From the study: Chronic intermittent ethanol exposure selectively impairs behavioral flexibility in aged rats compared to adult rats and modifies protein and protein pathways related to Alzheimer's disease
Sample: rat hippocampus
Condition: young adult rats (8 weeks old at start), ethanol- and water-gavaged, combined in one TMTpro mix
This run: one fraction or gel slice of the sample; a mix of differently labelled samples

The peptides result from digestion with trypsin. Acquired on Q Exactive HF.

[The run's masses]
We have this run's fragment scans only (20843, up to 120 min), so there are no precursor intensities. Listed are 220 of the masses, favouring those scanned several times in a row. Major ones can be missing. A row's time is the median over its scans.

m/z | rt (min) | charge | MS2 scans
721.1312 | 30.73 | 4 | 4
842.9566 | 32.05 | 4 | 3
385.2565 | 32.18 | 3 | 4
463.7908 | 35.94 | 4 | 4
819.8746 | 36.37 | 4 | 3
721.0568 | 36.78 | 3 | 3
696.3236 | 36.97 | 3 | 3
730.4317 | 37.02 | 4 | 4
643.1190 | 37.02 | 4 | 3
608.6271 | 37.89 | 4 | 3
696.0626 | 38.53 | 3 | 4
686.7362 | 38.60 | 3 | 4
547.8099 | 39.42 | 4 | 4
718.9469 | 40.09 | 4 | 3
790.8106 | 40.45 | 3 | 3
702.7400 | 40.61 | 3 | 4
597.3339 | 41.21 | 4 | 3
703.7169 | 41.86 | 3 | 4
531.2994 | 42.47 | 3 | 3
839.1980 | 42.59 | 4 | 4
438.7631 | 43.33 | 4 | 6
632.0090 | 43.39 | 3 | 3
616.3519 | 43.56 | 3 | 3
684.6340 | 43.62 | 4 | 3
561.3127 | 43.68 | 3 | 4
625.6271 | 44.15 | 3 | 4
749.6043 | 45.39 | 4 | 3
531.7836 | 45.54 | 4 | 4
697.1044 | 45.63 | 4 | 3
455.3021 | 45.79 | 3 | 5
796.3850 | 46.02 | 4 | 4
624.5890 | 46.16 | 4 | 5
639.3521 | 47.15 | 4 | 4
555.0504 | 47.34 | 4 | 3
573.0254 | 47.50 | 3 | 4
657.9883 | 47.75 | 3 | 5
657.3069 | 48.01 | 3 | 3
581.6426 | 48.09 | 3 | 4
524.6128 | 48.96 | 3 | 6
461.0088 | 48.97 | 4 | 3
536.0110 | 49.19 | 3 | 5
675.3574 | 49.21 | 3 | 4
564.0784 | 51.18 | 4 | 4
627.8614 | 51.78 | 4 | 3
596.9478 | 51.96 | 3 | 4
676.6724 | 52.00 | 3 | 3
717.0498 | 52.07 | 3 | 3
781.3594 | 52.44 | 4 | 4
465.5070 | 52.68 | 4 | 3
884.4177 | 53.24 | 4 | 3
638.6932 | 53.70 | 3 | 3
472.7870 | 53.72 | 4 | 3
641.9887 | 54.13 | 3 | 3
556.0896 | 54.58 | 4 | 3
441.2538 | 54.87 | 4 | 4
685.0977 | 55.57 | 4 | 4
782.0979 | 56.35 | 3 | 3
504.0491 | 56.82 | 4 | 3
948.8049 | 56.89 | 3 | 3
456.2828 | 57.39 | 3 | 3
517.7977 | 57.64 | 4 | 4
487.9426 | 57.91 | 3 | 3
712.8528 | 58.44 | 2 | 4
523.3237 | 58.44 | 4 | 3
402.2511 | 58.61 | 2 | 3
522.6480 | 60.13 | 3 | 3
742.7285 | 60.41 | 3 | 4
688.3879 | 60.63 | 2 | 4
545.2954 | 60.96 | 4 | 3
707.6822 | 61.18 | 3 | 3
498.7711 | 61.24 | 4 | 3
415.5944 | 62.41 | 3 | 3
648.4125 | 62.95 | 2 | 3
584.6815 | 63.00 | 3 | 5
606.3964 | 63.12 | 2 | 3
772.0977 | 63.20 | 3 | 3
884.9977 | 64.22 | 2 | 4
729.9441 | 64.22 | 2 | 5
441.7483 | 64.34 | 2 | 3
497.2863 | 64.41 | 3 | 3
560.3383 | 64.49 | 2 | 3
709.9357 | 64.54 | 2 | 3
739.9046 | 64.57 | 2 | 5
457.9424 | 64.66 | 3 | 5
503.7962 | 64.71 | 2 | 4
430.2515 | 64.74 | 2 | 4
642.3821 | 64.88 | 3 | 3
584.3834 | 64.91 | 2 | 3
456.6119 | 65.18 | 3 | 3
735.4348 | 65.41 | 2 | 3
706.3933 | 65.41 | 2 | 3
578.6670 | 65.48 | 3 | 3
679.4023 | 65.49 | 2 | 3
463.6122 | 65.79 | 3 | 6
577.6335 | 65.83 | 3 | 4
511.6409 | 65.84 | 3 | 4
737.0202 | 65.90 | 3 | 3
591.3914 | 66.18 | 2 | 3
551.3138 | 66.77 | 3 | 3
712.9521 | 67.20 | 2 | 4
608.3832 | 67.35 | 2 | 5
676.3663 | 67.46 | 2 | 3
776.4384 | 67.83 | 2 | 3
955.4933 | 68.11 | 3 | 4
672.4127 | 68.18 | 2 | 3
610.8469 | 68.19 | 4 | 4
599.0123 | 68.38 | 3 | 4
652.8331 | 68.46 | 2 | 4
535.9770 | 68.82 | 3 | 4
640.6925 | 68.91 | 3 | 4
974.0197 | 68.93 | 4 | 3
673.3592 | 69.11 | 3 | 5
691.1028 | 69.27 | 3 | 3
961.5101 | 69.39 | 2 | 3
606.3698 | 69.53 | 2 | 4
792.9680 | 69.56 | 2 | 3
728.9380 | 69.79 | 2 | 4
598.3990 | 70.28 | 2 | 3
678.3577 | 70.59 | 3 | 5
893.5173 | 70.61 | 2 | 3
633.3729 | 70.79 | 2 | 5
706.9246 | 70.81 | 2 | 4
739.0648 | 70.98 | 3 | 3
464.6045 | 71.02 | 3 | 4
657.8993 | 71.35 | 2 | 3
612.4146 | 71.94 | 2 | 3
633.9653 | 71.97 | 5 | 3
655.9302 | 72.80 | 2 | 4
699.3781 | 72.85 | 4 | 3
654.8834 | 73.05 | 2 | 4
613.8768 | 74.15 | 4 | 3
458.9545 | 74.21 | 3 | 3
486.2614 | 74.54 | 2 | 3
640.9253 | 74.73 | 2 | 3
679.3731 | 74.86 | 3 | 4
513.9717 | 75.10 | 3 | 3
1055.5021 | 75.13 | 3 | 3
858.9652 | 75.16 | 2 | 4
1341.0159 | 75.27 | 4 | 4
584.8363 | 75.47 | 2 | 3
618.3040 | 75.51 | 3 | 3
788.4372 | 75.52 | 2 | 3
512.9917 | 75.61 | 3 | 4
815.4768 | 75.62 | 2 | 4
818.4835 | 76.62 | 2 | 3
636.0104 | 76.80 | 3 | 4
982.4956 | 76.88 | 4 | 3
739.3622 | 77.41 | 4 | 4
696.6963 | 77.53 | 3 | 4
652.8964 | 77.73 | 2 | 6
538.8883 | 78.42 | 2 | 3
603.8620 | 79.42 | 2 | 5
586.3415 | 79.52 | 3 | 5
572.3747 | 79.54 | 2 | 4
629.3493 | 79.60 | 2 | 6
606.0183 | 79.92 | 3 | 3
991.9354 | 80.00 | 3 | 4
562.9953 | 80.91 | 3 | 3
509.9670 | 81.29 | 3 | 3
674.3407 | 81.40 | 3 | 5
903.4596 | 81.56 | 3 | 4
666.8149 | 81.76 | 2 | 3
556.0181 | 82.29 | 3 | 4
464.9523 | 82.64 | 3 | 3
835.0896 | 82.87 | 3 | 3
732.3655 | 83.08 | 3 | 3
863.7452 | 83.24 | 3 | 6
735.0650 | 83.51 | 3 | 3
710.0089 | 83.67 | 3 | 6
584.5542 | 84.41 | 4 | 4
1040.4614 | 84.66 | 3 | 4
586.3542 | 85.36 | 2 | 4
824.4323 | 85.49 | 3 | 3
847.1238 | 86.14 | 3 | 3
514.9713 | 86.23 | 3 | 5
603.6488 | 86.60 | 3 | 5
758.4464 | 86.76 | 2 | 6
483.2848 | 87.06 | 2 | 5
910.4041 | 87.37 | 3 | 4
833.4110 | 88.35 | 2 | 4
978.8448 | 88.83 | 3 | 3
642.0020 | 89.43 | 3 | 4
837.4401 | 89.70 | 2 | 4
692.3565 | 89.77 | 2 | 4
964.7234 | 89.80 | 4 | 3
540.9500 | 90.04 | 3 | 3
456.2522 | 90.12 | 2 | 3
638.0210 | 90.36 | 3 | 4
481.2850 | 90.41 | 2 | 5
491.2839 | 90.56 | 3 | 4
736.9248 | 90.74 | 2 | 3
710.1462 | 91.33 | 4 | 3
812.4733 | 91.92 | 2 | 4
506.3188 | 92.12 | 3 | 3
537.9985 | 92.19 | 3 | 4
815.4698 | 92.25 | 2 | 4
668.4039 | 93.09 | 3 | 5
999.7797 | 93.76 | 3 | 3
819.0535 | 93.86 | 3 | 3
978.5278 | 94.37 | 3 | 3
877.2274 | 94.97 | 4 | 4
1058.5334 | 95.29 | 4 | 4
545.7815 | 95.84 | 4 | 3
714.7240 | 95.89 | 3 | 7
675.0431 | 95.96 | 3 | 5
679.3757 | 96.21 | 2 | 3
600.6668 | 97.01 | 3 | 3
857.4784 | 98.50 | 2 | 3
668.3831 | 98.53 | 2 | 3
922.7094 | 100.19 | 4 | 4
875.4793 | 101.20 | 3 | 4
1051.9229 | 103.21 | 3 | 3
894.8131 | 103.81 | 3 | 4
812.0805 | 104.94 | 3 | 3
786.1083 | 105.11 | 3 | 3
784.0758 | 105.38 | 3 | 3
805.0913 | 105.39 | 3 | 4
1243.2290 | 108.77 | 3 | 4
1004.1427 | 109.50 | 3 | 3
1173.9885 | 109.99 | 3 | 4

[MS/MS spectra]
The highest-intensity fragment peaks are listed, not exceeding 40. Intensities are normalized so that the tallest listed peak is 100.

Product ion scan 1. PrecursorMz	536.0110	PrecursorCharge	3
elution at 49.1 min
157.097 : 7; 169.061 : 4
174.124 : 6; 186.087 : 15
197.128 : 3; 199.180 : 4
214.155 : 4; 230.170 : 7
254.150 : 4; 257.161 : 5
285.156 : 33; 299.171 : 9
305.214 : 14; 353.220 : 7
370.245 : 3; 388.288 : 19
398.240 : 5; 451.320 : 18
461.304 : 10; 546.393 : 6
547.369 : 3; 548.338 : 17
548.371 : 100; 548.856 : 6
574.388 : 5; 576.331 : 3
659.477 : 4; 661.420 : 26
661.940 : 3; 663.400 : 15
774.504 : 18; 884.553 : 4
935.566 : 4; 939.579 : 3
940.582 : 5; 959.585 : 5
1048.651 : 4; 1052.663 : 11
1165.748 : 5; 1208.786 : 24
Fragment annotation: 548.371 y2+, 285.156 b3+, 661.420 internal-LK(tmtpro)D, 1208.786 y5+, 774.504 internal-LLK(tmtpro)D, 451.320 y1+, 548.338 internal-K(tmtpro)D, 663.400 y3+, 186.087 internal-GQ, 305.214 intact tag, 299.171 internal-GQL, 157.097 b2+, 546.393 internal-LK(tmtpro), 398.240 b4+, 257.161 a3+, 659.477 internal-LLK(tmtpro), 370.245 a4+
Candidates, best first:
1. VGQLLK(tmtpro)DPK(tmtpro) - 99%

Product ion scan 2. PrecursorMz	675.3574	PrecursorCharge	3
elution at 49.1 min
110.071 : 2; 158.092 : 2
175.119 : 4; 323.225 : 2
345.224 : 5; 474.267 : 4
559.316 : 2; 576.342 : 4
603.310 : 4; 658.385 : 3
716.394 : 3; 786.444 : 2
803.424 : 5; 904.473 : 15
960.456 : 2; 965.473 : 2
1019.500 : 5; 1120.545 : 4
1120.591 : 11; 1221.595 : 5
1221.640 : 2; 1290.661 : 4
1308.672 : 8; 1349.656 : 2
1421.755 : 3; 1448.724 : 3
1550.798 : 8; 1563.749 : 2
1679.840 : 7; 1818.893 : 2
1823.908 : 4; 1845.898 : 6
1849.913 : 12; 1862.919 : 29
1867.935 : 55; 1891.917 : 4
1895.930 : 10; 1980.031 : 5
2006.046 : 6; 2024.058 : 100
Fragment annotation: 2024.058 precursor+, 904.473 y8+, 1120.591 b7+, 1550.798 b11+, 1308.672 b9+, 1679.840 b12+, 803.424 y7+, 1019.500 y9+, 345.224 y3+, 1221.595 y11+, 1120.545 y10+, 175.119 y1+, 603.310 y5+, 576.342 b2+, 474.267 y4+, 1290.661 b9-H2O+, 1421.755 b10+, 716.394 y6+, 1448.724 y13+, 658.385 b3-NH3+, 786.444 b4-NH3+, 559.316 b2-NH3+, 1221.640 b8+, 158.092 y1-NH3+, 1563.749 y14+, 1349.656 y12+
Candidates, best first:
1. (tmtpro)-RDVQTTDTSIEELGR - 99%

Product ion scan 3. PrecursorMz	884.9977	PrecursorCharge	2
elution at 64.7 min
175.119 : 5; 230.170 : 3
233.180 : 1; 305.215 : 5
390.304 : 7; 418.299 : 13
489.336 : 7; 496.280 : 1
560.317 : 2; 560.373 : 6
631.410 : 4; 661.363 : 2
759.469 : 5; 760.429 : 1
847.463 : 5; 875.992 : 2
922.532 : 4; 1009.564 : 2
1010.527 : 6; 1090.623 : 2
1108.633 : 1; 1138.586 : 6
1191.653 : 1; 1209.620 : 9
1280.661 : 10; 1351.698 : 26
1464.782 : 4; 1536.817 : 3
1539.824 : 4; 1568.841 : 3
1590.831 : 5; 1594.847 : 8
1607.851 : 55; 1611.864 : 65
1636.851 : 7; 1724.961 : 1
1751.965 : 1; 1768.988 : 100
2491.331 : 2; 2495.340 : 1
Fragment annotation: 1768.988 precursor+, 1351.698 y14+, 418.299 b1+, 1280.661 y13+, 1209.620 y12+, 390.304 a1+, 489.336 b2+, 560.373 b3+, 1138.586 y11+, 1010.527 y10+, 759.469 b5+, 175.119 y1+, 305.215 intact tag, 847.463 y9+, 631.410 b4+, 922.532 b6+, 1090.623 b8-H2O+, 1009.564 b7+, 875.992 precursor-H2O++, 661.363 y7+, 560.317 y6+, 760.429 y8+, 1108.633 b8+
Candidates, best first:
1. (tmtpro)-IAAAQYSVTGSAVAR - 99%

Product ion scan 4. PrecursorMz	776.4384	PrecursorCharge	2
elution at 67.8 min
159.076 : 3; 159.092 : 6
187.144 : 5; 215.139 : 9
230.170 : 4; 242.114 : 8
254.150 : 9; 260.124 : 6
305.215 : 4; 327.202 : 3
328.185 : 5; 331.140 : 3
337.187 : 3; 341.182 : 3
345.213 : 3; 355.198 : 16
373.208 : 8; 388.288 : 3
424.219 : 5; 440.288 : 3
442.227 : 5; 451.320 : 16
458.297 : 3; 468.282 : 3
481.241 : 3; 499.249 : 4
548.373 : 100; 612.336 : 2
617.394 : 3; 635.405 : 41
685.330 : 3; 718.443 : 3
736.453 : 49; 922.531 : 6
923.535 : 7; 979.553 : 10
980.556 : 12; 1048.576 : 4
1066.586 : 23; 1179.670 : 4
Fragment annotation: 548.373 y2+, 736.453 y4+, 635.405 y3+, 1066.586 y7+, 355.198 b4-H2O+, 451.320 y1+, 979.553 y6+, 254.150 b3-H2O+, 215.139 b2+, 373.208 b4+, 242.114 internal-TGT-H2O, 260.124 internal-TGT, 922.531 y5+, 159.092 immonium W, 187.144 a2+, 1179.670 y8+, 305.215 intact tag, 1048.576 y7-H2O+, 617.394 y3-H2O+, 718.443 y4-H2O+, 345.213 a4+, 468.282 b5-H2O+, 331.140 internal-SGW, 159.076 internal-TG, 612.336 b7-H2O+
Candidates, best first:
1. LTGTLSGWTSPK(tmtpro) - 99%

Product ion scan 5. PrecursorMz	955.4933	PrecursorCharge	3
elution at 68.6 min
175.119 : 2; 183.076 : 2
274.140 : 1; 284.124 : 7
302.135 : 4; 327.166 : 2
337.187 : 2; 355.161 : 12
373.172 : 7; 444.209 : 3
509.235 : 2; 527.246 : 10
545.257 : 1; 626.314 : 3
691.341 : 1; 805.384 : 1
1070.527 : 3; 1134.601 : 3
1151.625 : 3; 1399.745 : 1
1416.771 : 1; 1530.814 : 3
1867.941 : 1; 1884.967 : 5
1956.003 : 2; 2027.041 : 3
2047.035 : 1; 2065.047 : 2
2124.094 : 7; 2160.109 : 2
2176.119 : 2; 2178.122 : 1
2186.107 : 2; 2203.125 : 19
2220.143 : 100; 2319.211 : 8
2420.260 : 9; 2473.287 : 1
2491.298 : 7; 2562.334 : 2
Fragment annotation: 2203.125 y23-H2O+, 355.161 b4-H2O+, 527.246 b6-H2O+, 2124.094 y22+, 284.124 b3-H2O+, 373.172 b4+, 1884.967 y19+, 302.135 b3+, 1530.814 y15+, 2027.041 y21+, 444.209 b5+, 1134.601 y10-NH3+, 1151.625 y10+, 626.314 b7-H2O+, 337.187 internal-PPAA, 1956.003 y20+, 175.119 y1+, 183.076 b2-H2O+, 1867.941 y19-NH3+, 1416.771 y13+, 545.257 b6+, 274.140 a3+, 1399.745 y13-NH3+
Candidates, best first:
1. (ac)-SATAATVPPAAPAGEGGPPAPPPNLTSNRR - 90%

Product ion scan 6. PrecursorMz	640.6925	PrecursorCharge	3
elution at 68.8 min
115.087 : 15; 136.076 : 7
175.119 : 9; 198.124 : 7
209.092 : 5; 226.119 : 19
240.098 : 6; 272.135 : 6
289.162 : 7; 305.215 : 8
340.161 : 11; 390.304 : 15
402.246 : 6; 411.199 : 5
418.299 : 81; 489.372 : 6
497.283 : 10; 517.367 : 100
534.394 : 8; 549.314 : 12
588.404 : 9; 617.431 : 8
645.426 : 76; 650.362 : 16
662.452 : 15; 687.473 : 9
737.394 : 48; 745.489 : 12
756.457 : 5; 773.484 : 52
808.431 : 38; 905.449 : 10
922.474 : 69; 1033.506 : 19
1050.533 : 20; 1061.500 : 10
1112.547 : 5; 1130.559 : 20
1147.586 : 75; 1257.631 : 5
Fragment annotation: 517.367 b2+, 418.299 b1+, 645.426 b3+, 1147.586 y10+, 922.474 y8+, 773.484 b4+, 737.394 y6+, 808.431 y7+, 1130.559 y10-NH3+, 1050.533 y9+, 1033.506 y9-NH3+, 226.119 internal-QP, 650.362 y5+, 390.304 a1+, 745.489 a4+, 549.314 y4+, 340.161 internal-PQN, 905.449 y8-NH3+, 175.119 y1+, 305.215 intact tag, 617.431 a3+, 289.162 y2+, 198.124 internal-QP-CO, 402.246 y3+, 489.372 a2+, 272.135 y2-NH3+, 411.199 internal-PQNA, 756.457 b4-NH3+, 1257.631 y11-H2O+
Candidates, best first:
1. (tmtpro)-LVQQPQNASTFINR - 99%

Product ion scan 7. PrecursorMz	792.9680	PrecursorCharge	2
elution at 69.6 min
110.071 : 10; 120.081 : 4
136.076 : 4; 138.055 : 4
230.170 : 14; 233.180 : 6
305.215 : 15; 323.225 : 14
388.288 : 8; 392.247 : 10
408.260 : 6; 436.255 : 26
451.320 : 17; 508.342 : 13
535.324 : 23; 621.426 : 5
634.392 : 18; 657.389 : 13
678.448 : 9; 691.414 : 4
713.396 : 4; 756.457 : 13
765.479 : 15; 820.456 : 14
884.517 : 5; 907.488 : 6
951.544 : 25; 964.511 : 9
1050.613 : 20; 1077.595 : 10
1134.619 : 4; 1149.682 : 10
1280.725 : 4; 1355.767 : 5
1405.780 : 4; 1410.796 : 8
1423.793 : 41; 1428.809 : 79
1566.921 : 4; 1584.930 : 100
Fragment annotation: 1584.930 precursor+, 436.255 b1+, 951.544 y7+, 535.324 b2+, 1050.613 y8+, 634.392 b3+, 451.320 y1+, 305.215 intact tag, 765.479 y5+, 820.456 b5+, 508.342 y2+, 1149.682 y9+, 1077.595 b8+, 964.511 b7+, 678.448 y4+, 907.488 b6+, 408.260 a1+, 621.426 y3+, 691.414 b4+, 1134.619 b9+
Candidates, best first:
1. (tmtpro)-MVVGESGLGK(tmtpro) - 99%

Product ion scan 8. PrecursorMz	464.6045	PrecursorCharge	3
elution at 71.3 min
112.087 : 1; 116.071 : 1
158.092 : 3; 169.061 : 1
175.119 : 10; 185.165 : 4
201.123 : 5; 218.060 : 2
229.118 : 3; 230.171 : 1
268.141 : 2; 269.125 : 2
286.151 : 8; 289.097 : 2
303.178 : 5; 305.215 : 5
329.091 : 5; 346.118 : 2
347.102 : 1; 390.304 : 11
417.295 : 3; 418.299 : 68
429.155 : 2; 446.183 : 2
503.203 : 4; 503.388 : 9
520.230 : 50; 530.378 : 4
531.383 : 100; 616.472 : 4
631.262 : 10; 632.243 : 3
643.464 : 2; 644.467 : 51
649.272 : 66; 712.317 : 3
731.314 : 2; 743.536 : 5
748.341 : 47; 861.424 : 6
Fragment annotation: 531.383 b2+, 418.299 b1+, 649.272 y5+, 644.467 b3+, 520.230 y4+, 748.341 y6+, 390.304 a1+, 175.119 y1+, 631.262 y5-H2O+, 503.388 a2+, 286.151 y2-NH3+, 861.424 y7+, 305.215 intact tag, 743.536 b4+, 201.123 internal-VE-CO, 329.091 internal-EGC(cam)-H2O, 303.178 y2+, 616.472 a3+, 503.203 y4-NH3+, 632.243 y5-NH3+, 229.118 internal-VE, 158.092 y1-NH3+, 218.060 internal-GC(cam), 446.183 y3-NH3+, 731.314 y6-NH3+, 346.118 internal-GC(cam)Q, 289.097 internal-C(cam)Q, 112.087 immonium R-NH3, 347.102 internal-EGC(cam)
Candidates, best first:
1. (tmtpro)-LIIVEGC(cam)QR - 99%

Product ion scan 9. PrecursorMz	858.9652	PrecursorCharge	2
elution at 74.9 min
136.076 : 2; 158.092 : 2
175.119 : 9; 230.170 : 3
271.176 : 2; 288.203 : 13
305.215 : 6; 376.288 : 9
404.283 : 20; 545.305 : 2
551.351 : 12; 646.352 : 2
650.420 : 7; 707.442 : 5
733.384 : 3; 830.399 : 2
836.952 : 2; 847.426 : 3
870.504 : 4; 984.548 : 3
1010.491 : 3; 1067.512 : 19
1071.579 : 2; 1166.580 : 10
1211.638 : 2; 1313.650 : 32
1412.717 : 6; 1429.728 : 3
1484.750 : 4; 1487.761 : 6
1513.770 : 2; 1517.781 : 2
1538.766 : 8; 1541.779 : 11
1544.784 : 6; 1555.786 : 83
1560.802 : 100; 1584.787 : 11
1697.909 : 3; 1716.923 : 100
Fragment annotation: 1716.923 precursor+, 1313.650 y12+, 404.283 b1+, 1067.512 y10+, 288.203 y2+, 551.351 b2+, 1166.580 y11+, 175.119 y1+, 376.288 a1+, 650.420 b3+, 305.215 intact tag, 707.442 b4+, 870.504 b5+, 847.426 y8+, 984.548 b6+, 1429.728 b11+, 1010.491 y9+, 733.384 y7+, 545.305 y5+, 830.399 y8-NH3+, 646.352 y6+, 271.176 y2-NH3+, 158.092 y1-NH3+, 1071.579 b7+, 1211.638 b9-H2O+, 136.076 immonium Y
Candidates, best first:
1. (tmtpro)-VFVGYNSTGAELR - 99%

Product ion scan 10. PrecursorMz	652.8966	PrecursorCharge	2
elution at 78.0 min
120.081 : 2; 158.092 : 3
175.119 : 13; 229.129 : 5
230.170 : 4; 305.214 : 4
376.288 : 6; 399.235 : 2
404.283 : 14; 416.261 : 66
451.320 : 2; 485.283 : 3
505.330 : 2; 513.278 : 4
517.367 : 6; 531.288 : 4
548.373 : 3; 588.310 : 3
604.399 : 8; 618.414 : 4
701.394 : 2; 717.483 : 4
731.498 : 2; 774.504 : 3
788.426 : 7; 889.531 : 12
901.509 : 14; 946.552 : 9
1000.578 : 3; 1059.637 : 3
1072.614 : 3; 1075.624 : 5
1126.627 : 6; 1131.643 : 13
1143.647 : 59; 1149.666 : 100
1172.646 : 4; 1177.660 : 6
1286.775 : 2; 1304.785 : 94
Fragment annotation: 1304.785 precursor+, 416.261 y4+, 404.283 b1+, 901.509 y9+, 175.119 y1+, 889.531 b6+, 946.552 b7+, 604.399 b3+, 788.426 y8+, 376.288 a1+, 517.367 b2+, 229.129 y2-NH3+, 531.288 y5+, 717.483 b4+, 305.214 intact tag, 513.278 y5-H2O+, 588.310 y6+, 774.504 b5+, 1059.637 b8+, 158.092 y1-NH3+, 701.394 y7+, 399.235 y4-NH3+
Candidates, best first:
1. (tmtpro)-VLSIGDGIAR - 99%

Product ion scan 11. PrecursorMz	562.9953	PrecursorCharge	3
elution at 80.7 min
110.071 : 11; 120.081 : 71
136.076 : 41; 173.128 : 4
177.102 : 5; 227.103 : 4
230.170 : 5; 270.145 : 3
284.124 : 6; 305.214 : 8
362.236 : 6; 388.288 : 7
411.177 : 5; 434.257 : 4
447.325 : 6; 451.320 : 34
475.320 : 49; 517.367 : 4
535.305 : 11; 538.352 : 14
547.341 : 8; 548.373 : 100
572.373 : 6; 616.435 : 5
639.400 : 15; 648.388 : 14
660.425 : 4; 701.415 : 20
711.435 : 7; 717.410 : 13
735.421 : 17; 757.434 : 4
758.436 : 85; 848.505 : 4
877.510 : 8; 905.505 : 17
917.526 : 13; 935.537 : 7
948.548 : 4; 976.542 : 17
Fragment annotation: 548.373 y2+, 758.436 b5+, 120.081 immonium F, 475.320 b2+, 136.076 immonium Y, 451.320 y1+, 701.415 b4+, 905.505 b6+, 976.542 b7+, 877.510 a6+, 305.214 intact tag, 711.435 y3+, 572.373 b3+, 284.124 internal-PEG, 362.236 b1+, 447.325 a2+, 227.103 internal-PE, 948.548 a7+
Candidates, best first:
1. (tmtpro)-GLPEGFAYPK(tmtpro) - 99%

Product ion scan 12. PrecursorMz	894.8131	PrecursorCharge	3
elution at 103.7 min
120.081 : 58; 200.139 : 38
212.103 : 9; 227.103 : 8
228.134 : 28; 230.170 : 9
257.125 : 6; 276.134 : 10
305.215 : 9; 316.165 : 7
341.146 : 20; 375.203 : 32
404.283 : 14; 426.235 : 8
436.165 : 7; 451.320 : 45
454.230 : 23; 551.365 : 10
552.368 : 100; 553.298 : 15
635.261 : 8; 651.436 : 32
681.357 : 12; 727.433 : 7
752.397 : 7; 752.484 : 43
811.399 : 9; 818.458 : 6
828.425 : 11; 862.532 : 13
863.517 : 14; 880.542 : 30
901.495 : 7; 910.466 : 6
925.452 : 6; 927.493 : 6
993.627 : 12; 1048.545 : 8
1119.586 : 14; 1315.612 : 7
Fragment annotation: 552.368 y2+, 120.081 immonium F, 451.320 y1+, 752.484 y4+, 200.139 a2+, 651.436 y3+, 375.203 b3+, 880.542 y5+, 228.134 b2+, 454.230 internal-PENL, 341.146 internal-PEN, 553.298 internal-PENLV, 863.517 y5-NH3+, 862.532 y5-H2O+, 681.357 internal-PENLVQ, 993.627 y6+, 828.425 b7+, 276.134 internal-FQ, 305.215 intact tag, 811.399 b7-NH3+, 227.103 internal-PE, 436.165 internal-C(cam)FQ, 257.125 internal-QQ, 927.493 b8+, 910.466 b8-NH3+
Candidates, best first:
1. NLFPENLVQAC(cam)FQQIQTVTK(tmtpro) - 99%

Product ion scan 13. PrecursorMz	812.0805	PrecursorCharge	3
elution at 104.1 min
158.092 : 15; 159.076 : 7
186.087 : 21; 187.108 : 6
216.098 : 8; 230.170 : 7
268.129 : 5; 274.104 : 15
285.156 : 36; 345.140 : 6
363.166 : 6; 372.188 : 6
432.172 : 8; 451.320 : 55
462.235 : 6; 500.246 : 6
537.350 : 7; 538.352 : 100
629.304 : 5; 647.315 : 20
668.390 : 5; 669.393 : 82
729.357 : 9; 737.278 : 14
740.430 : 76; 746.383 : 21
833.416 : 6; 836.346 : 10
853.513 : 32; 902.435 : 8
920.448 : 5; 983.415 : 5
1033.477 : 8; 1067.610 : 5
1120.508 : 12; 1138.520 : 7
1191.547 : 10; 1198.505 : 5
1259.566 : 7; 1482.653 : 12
Fragment annotation: 538.352 y2+, 669.393 y3+, 740.430 y4+, 451.320 y1+, 285.156 b3+, 853.513 y5+, 186.087 b2+, 746.383 b7+, 647.315 b6+, 274.104 internal-SAD, 158.092 a2+, 1120.508 b11-H2O+, 1482.653 b15+, 1191.547 b12-H2O+, 729.357 b7-NH3+, 902.435 b9-H2O+, 1033.477 b10-H2O+, 216.098 internal-SQ, 159.076 internal-SA, 1138.520 b11+, 833.416 b8+, 462.235 internal-VSQF, 372.188 b4+, 363.166 internal-SQF, 345.140 internal-ASAD, 500.246 b5+, 187.108 internal-VS, 1067.610 y7+, 920.448 b9+, 629.304 b6-H2O+, 268.129 b3-NH3+
Candidates, best first:
1. NAVSQFVSSMSASADVLAMSK(tmtpro) - 99%

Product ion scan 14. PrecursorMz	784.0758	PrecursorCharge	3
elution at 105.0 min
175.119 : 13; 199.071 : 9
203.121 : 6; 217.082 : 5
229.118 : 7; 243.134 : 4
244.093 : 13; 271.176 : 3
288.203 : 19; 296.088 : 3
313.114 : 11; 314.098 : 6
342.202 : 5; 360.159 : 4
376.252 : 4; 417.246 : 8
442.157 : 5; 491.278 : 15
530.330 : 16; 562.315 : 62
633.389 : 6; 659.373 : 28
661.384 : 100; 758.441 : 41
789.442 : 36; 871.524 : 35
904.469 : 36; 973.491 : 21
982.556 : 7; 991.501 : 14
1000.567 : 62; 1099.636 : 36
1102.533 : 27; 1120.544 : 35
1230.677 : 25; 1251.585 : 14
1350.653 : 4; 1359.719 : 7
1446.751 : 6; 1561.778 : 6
Fragment annotation: 661.384 b4+, 1000.567 y8+, 562.315 b3+, 758.441 y6+, 904.469 b6+, 1099.636 y9+, 789.442 b5+, 1120.544 b8+, 871.524 y7+, 659.373 y5+, 1102.533 b8-H2O+, 1230.677 y10+, 973.491 b7-H2O+, 288.203 y2+, 530.330 y4+, 491.278 b2+, 1251.585 b9+, 991.501 b7+, 244.093 internal-QD, 175.119 y1+, 199.071 internal-SE-H2O, 417.246 y3+, 1359.719 y11+, 982.556 y8-H2O+, 229.118 internal-VE, 633.389 a4+, 1561.778 y13+, 1446.751 y12+, 342.202 internal-VEL, 217.082 internal-SE, 1350.653 b10+, 243.134 internal-EL, 376.252 b1+, 360.159 internal-EMV, 271.176 y2-NH3+
Candidates, best first:
1. (tmtpro)-ADAVQDSEMVELVELEIR - 99%

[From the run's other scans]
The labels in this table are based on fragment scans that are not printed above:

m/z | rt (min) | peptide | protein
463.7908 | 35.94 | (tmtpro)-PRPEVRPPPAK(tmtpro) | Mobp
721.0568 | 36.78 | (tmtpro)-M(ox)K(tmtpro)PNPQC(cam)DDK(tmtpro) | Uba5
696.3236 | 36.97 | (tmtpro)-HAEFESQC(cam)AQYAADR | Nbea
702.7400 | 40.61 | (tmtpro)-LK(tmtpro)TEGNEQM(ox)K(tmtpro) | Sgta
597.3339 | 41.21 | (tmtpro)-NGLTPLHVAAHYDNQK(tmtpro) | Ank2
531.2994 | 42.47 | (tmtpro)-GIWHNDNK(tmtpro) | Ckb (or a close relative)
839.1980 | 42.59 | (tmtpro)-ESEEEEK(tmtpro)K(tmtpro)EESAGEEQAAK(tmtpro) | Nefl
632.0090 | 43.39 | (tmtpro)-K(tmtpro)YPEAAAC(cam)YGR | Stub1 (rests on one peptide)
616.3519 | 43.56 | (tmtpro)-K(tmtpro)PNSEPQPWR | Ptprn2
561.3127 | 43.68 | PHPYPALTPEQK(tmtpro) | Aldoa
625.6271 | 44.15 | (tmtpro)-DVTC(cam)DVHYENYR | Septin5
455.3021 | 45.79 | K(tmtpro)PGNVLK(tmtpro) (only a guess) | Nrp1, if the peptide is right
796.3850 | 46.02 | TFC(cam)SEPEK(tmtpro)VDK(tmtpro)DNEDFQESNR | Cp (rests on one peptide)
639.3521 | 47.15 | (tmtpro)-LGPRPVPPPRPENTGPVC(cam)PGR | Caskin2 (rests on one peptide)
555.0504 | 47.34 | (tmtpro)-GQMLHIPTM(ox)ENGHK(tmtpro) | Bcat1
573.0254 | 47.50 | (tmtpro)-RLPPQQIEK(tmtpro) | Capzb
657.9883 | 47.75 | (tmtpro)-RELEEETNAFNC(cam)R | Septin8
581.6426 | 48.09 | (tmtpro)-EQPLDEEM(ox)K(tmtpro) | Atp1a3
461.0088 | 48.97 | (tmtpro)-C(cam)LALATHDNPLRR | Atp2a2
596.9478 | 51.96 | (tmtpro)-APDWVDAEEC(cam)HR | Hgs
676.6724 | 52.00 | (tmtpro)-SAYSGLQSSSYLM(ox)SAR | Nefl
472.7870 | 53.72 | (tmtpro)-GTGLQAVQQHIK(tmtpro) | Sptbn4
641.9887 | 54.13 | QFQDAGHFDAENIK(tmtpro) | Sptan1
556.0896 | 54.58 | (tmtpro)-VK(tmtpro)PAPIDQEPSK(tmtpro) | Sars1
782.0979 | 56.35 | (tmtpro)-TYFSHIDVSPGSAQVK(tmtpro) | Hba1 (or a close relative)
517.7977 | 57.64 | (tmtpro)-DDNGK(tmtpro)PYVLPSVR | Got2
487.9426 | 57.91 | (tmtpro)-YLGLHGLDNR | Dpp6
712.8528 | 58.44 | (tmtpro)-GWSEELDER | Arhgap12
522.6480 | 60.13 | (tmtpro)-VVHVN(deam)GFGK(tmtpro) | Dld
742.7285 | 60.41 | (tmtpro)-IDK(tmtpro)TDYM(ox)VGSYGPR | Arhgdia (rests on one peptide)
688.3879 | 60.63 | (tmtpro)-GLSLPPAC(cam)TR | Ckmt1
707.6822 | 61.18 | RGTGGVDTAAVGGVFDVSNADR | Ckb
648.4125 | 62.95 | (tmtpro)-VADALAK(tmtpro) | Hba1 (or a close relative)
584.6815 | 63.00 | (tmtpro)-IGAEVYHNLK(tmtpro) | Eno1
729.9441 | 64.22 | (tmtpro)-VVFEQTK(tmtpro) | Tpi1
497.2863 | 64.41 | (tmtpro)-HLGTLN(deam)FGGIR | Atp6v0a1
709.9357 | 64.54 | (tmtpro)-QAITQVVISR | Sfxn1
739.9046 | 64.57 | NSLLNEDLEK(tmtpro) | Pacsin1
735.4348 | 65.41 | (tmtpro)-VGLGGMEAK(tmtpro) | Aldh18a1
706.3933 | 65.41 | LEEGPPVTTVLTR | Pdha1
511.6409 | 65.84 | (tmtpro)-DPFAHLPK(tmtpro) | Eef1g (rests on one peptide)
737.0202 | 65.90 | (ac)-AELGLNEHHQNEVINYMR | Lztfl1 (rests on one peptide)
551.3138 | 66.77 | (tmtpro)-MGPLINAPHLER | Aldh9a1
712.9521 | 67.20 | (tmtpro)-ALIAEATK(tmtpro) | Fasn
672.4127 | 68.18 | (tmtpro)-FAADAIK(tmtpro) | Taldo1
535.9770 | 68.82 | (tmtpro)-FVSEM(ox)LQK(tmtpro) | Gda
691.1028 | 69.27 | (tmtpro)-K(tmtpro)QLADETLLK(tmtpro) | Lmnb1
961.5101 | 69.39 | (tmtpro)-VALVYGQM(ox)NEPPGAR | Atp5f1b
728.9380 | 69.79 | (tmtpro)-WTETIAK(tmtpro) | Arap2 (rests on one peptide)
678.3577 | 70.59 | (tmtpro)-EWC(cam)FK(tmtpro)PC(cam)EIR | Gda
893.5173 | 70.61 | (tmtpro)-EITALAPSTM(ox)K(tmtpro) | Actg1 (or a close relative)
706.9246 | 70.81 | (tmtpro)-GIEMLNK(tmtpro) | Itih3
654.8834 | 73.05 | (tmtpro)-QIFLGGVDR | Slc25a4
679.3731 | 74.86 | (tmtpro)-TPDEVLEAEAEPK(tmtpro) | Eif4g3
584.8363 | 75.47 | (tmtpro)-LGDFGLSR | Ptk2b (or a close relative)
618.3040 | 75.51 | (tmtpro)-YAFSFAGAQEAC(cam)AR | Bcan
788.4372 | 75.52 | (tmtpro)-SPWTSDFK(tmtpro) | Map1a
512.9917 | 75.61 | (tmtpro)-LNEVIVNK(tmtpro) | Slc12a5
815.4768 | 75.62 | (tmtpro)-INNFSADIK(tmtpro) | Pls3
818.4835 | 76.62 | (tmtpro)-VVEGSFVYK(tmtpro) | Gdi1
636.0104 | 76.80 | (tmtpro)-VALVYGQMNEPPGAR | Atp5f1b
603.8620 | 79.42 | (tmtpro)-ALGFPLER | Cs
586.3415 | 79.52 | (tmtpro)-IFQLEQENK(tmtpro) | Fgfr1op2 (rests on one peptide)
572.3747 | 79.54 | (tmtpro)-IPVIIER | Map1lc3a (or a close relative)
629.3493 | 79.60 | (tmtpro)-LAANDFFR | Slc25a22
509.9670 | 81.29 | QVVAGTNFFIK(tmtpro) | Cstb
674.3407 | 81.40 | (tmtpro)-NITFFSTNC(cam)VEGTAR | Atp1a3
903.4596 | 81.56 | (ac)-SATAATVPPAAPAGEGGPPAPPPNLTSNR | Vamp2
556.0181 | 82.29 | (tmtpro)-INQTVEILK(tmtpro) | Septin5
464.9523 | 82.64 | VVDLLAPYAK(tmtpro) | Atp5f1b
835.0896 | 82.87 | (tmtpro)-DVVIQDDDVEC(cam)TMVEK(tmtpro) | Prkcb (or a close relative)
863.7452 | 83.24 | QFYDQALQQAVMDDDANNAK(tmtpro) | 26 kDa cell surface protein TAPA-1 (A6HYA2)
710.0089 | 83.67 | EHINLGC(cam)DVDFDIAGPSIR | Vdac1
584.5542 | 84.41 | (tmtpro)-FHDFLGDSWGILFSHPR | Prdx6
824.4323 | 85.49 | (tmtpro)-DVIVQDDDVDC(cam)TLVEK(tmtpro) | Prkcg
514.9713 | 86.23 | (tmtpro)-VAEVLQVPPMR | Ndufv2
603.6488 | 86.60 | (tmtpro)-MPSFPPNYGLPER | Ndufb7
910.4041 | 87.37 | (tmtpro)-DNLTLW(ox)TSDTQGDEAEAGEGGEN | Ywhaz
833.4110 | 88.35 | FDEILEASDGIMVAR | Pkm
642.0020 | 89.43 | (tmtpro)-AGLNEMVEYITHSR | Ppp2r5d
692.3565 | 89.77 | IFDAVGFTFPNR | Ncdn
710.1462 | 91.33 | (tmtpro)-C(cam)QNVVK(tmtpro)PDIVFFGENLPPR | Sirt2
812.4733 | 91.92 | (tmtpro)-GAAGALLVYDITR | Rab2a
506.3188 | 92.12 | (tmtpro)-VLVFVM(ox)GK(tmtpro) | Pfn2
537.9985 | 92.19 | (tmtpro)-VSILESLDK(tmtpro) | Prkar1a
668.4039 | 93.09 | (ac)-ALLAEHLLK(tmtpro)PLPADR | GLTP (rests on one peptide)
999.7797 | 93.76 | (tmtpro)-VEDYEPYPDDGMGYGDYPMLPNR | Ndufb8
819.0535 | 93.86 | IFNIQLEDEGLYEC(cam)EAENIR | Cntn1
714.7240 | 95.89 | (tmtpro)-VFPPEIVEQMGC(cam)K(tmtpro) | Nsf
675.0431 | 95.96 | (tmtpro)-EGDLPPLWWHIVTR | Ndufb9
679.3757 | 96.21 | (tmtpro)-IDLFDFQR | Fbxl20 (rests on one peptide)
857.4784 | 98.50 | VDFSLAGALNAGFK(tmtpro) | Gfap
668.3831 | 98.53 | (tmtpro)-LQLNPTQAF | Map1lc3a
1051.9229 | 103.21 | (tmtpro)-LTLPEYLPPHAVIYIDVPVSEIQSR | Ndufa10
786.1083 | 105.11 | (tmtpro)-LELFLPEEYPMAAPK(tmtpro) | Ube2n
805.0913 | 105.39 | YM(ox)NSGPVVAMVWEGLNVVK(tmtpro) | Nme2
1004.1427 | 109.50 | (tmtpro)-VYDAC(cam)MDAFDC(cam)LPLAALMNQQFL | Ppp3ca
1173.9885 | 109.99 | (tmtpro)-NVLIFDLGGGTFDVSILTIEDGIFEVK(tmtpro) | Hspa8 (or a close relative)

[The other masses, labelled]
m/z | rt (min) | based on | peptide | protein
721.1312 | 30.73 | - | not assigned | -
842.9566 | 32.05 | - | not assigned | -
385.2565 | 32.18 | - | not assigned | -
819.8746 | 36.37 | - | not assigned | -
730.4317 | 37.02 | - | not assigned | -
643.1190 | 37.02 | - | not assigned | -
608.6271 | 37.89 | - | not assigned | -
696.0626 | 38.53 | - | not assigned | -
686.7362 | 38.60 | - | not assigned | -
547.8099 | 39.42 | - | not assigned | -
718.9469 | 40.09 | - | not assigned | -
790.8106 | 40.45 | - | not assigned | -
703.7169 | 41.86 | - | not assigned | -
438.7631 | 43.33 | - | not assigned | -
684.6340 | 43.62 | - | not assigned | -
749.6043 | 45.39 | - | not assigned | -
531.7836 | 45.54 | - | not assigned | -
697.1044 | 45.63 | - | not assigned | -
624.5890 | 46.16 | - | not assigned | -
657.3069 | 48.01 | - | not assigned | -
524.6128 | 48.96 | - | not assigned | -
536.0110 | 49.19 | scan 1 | VGQLLK(tmtpro)DPK(tmtpro) | Atp5po
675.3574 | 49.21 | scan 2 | (tmtpro)-RDVQTTDTSIEELGR | Stoml2
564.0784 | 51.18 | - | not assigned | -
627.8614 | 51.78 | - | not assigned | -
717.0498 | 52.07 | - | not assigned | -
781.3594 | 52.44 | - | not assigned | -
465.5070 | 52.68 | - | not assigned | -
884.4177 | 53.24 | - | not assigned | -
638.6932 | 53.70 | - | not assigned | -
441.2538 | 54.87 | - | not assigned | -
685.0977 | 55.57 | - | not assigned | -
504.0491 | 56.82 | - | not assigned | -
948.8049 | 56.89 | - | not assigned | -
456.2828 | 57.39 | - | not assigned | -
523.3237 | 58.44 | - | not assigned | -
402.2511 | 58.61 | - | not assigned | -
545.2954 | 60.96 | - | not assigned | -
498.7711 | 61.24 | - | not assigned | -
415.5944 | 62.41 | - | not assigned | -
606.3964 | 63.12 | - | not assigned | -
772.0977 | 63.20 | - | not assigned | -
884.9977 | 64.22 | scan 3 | (tmtpro)-IAAAQYSVTGSAVAR | Snap91
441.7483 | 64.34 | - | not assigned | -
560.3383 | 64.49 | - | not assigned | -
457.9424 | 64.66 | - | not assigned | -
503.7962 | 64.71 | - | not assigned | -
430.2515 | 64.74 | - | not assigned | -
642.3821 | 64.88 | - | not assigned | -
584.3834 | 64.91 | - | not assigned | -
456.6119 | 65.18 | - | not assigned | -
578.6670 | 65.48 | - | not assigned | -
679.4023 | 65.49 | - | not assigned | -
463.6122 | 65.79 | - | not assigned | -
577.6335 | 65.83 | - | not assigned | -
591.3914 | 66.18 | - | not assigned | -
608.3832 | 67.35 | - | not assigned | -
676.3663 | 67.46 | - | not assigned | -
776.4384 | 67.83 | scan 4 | LTGTLSGWTSPK(tmtpro) | Aco2
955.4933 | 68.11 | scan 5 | (ac)-SATAATVPPAAPAGEGGPPAPPPNLTSNRR | Vamp2
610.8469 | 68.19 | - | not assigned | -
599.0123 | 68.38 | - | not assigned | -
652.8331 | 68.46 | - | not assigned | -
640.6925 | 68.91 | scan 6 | (tmtpro)-LVQQPQNASTFINR | Abat
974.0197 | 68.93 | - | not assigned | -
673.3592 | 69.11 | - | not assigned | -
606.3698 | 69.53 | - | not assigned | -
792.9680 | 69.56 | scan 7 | (tmtpro)-MVVGESGLGK(tmtpro) | Septin7 (or a close relative)
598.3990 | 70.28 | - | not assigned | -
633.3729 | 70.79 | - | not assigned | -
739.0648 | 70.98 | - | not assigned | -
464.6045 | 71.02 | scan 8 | (tmtpro)-LIIVEGC(cam)QR | Atp1a3 (or a close relative)
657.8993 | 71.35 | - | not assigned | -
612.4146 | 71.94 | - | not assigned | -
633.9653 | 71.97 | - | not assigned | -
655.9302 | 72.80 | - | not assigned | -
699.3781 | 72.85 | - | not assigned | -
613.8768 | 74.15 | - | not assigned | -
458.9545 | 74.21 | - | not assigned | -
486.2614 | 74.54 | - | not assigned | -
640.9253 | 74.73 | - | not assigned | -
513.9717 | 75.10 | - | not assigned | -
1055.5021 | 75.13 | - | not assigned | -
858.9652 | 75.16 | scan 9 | (tmtpro)-VFVGYNSTGAELR | Syt1
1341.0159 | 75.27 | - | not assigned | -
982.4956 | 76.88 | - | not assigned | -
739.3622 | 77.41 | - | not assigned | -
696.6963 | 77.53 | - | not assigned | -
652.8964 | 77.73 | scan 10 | (tmtpro)-VLSIGDGIAR | Atp5f1a
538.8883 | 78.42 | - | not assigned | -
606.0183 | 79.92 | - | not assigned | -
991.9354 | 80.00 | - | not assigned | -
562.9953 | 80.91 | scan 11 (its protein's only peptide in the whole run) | (tmtpro)-GLPEGFAYPK(tmtpro) | Sqor (rests on one peptide)
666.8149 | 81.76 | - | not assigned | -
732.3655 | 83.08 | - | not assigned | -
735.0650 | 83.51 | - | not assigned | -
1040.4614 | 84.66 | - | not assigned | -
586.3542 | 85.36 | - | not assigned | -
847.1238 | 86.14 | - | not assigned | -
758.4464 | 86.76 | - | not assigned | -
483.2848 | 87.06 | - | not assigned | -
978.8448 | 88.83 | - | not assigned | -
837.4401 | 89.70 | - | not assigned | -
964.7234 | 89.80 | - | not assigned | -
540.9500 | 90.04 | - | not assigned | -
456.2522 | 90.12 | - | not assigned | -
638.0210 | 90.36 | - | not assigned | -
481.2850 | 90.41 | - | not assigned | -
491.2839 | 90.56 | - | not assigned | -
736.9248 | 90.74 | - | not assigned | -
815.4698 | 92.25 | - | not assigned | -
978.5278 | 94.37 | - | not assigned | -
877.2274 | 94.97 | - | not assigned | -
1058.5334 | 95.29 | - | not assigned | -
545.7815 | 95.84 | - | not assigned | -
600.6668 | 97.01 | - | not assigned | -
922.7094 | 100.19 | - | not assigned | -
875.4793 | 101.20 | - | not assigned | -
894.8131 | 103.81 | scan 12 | NLFPENLVQAC(cam)FQQIQTVTK(tmtpro) | Slc1a2
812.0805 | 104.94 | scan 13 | NAVSQFVSSMSASADVLAMSK(tmtpro) | Uqcrfs1
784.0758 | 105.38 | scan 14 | (tmtpro)-ADAVQDSEMVELVELEIR | Tufm
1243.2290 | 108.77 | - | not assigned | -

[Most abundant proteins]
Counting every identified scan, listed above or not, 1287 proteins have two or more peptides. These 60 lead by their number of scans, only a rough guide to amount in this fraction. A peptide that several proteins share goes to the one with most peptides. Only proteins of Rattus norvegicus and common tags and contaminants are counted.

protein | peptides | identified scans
Tubulin alpha-1A chain (Tuba1a, P68370) (or a close relative) | 23 | 75
Actin, cytoplasmic 2 (Actg1, P63259) | 10 | 66
Clathrin heavy chain 1 (Cltc, P11442) | 29 | 54
Sodium/potassium-transporting ATPase subunit alpha-3 (Atp1a3, P06687) | 20 | 52
Vesicle-fusing ATPase (Nsf, Q9QUL6) | 11 | 50
Tubulin beta-2A chain (Tubb2a, P85108) | 22 | 49
Spectrin alpha chain, non-erythrocytic 1 (Sptan1, P16086) | 26 | 39
Glyceraldehyde-3-phosphate dehydrogenase (Gapdh, P04797) | 14 | 39
Cytoplasmic dynein 1 heavy chain 1 (Dync1h1, P38650) | 29 | 38
Heat shock cognate 71 kDa protein (Hspa8, P63018) | 19 | 36
Contactin-1 (Cntn1, Q63198) | 9 | 36
Dihydropyrimidinase-related protein 2 (Dpysl2, P47942) | 6 | 36
Creatine kinase B-type (Ckb, P07335) | 12 | 35
Spectrin beta chain (Sptbn1, A6JQC5) | 27 | 32
ATP synthase F(1) complex catalytic subunit beta, mitochondrial (Atp5f1b, P10719) | 13 | 32
Pyruvate kinase PKM (Pkm, P11980) | 13 | 32
60 kDa heat shock protein, mitochondrial (Hspd1, P63039) | 9 | 28
Protein piccolo (Pclo, Q9JKS6) | 21 | 26
Microtubule-associated protein 1A (Map1a, P34926) | 18 | 26
Spectrin beta chain, non-erythrocytic 2 (Sptbn2, Q9QWN8) | 16 | 25
Hexokinase-1 (Hk1, P05708) | 11 | 25
Microtubule-associated protein 2 (Map2, P15146) | 16 | 24
Protein S100-B (S100b, P04631) | 4 | 24
Microtubule-associated protein 1B (Map1b, P15205) | 18 | 23
ATP synthase F(1) complex subunit alpha, mitochondrial (Atp5f1a, P15999) | 16 | 22
Synapsin-2 (Syn2, Q63537) | 10 | 22
Dynamin-1 (Dnm1, P21575) | 17 | 21
Neurofilament medium polypeptide (Nefm, P12839) | 15 | 21
Rab GDP dissociation inhibitor alpha (Gdi1, P50398) | 10 | 21
Non-selective voltage-gated ion channel VDAC1 (Vdac1, Q9Z2L0) | 9 | 21
Synapsin-1 (Syn1, P09951) | 12 | 20
Sodium/potassium-transporting ATPase subunit beta-1 (Atp1b1, P07340) | 5 | 20
Ankyrin 2 (Ank2, A0A0G2KAS9) | 15 | 19
Gamma-enolase (Eno2, P07323) | 12 | 19
Sodium/potassium-transporting ATPase subunit alpha-2 (Atp1a2, P06686) | 11 | 19
Excitatory amino acid transporter 2 (Slc1a2, P31596) | 7 | 19
Clathrin coat assembly protein AP180 (Snap91, Q05140) | 5 | 18
Trypsin (P00761, Sus scrofa), a common contaminant | 4 | 18
Tubulin beta-5 chain (Tubb5, P69897) | 2 | 18
Alpha-enolase (Eno1, P04764) | 9 | 17
Dihydrolipoyllysine-residue acetyltransferase component of pyruvate dehydrogenase complex, mitochondrial (Dlat, P08461) | 7 | 17
Neurofilament light polypeptide (Nefl, P19527) | 6 | 17
Plectin (Plec, P30427) | 14 | 16
Myosin-10 (Myh10, Q9JLT0) | 14 | 16
Fatty acid synthase (Fasn, P12785) | 13 | 16
Hemoglobin subunit beta-1 (Hbb, P02091) | 12 | 16
Protein phosphatase 3 catalytic subunit alpha (Ppp3ca, P63329) | 12 | 15
Phosphoglycerate kinase 1 (Pgk1, P16617) | 10 | 15
Protein bassoon (Bsn, O88778) | 10 | 15
Aspartate aminotransferase, mitochondrial (Got2, P00507) | 9 | 15
Neurochondrin (Ncdn, O35095) | 8 | 15
AP-2 complex subunit beta (Ap2b1, P62944) | 8 | 15
Heat shock 70 kDa protein 4 (Hspa4, O88600) | 7 | 15
Fructose-bisphosphate aldolase A (Aldoa, P05065) | 6 | 15
Brevican core protein (Bcan, P55068) | 6 | 15
Glycogen phosphorylase, brain form (Pygb, P53534) | 12 | 14
2',3'-cyclic-nucleotide 3'-phosphodiesterase (Cnp, P13233) | 11 | 14
ADP/ATP translocase 1 (Slc25a4, Q05962) | 10 | 14
14-3-3 protein epsilon (Ywhae, P62260) | 9 | 14
Dihydropyrimidinase-related protein 1 (Crmp1, Q62950) | 7 | 14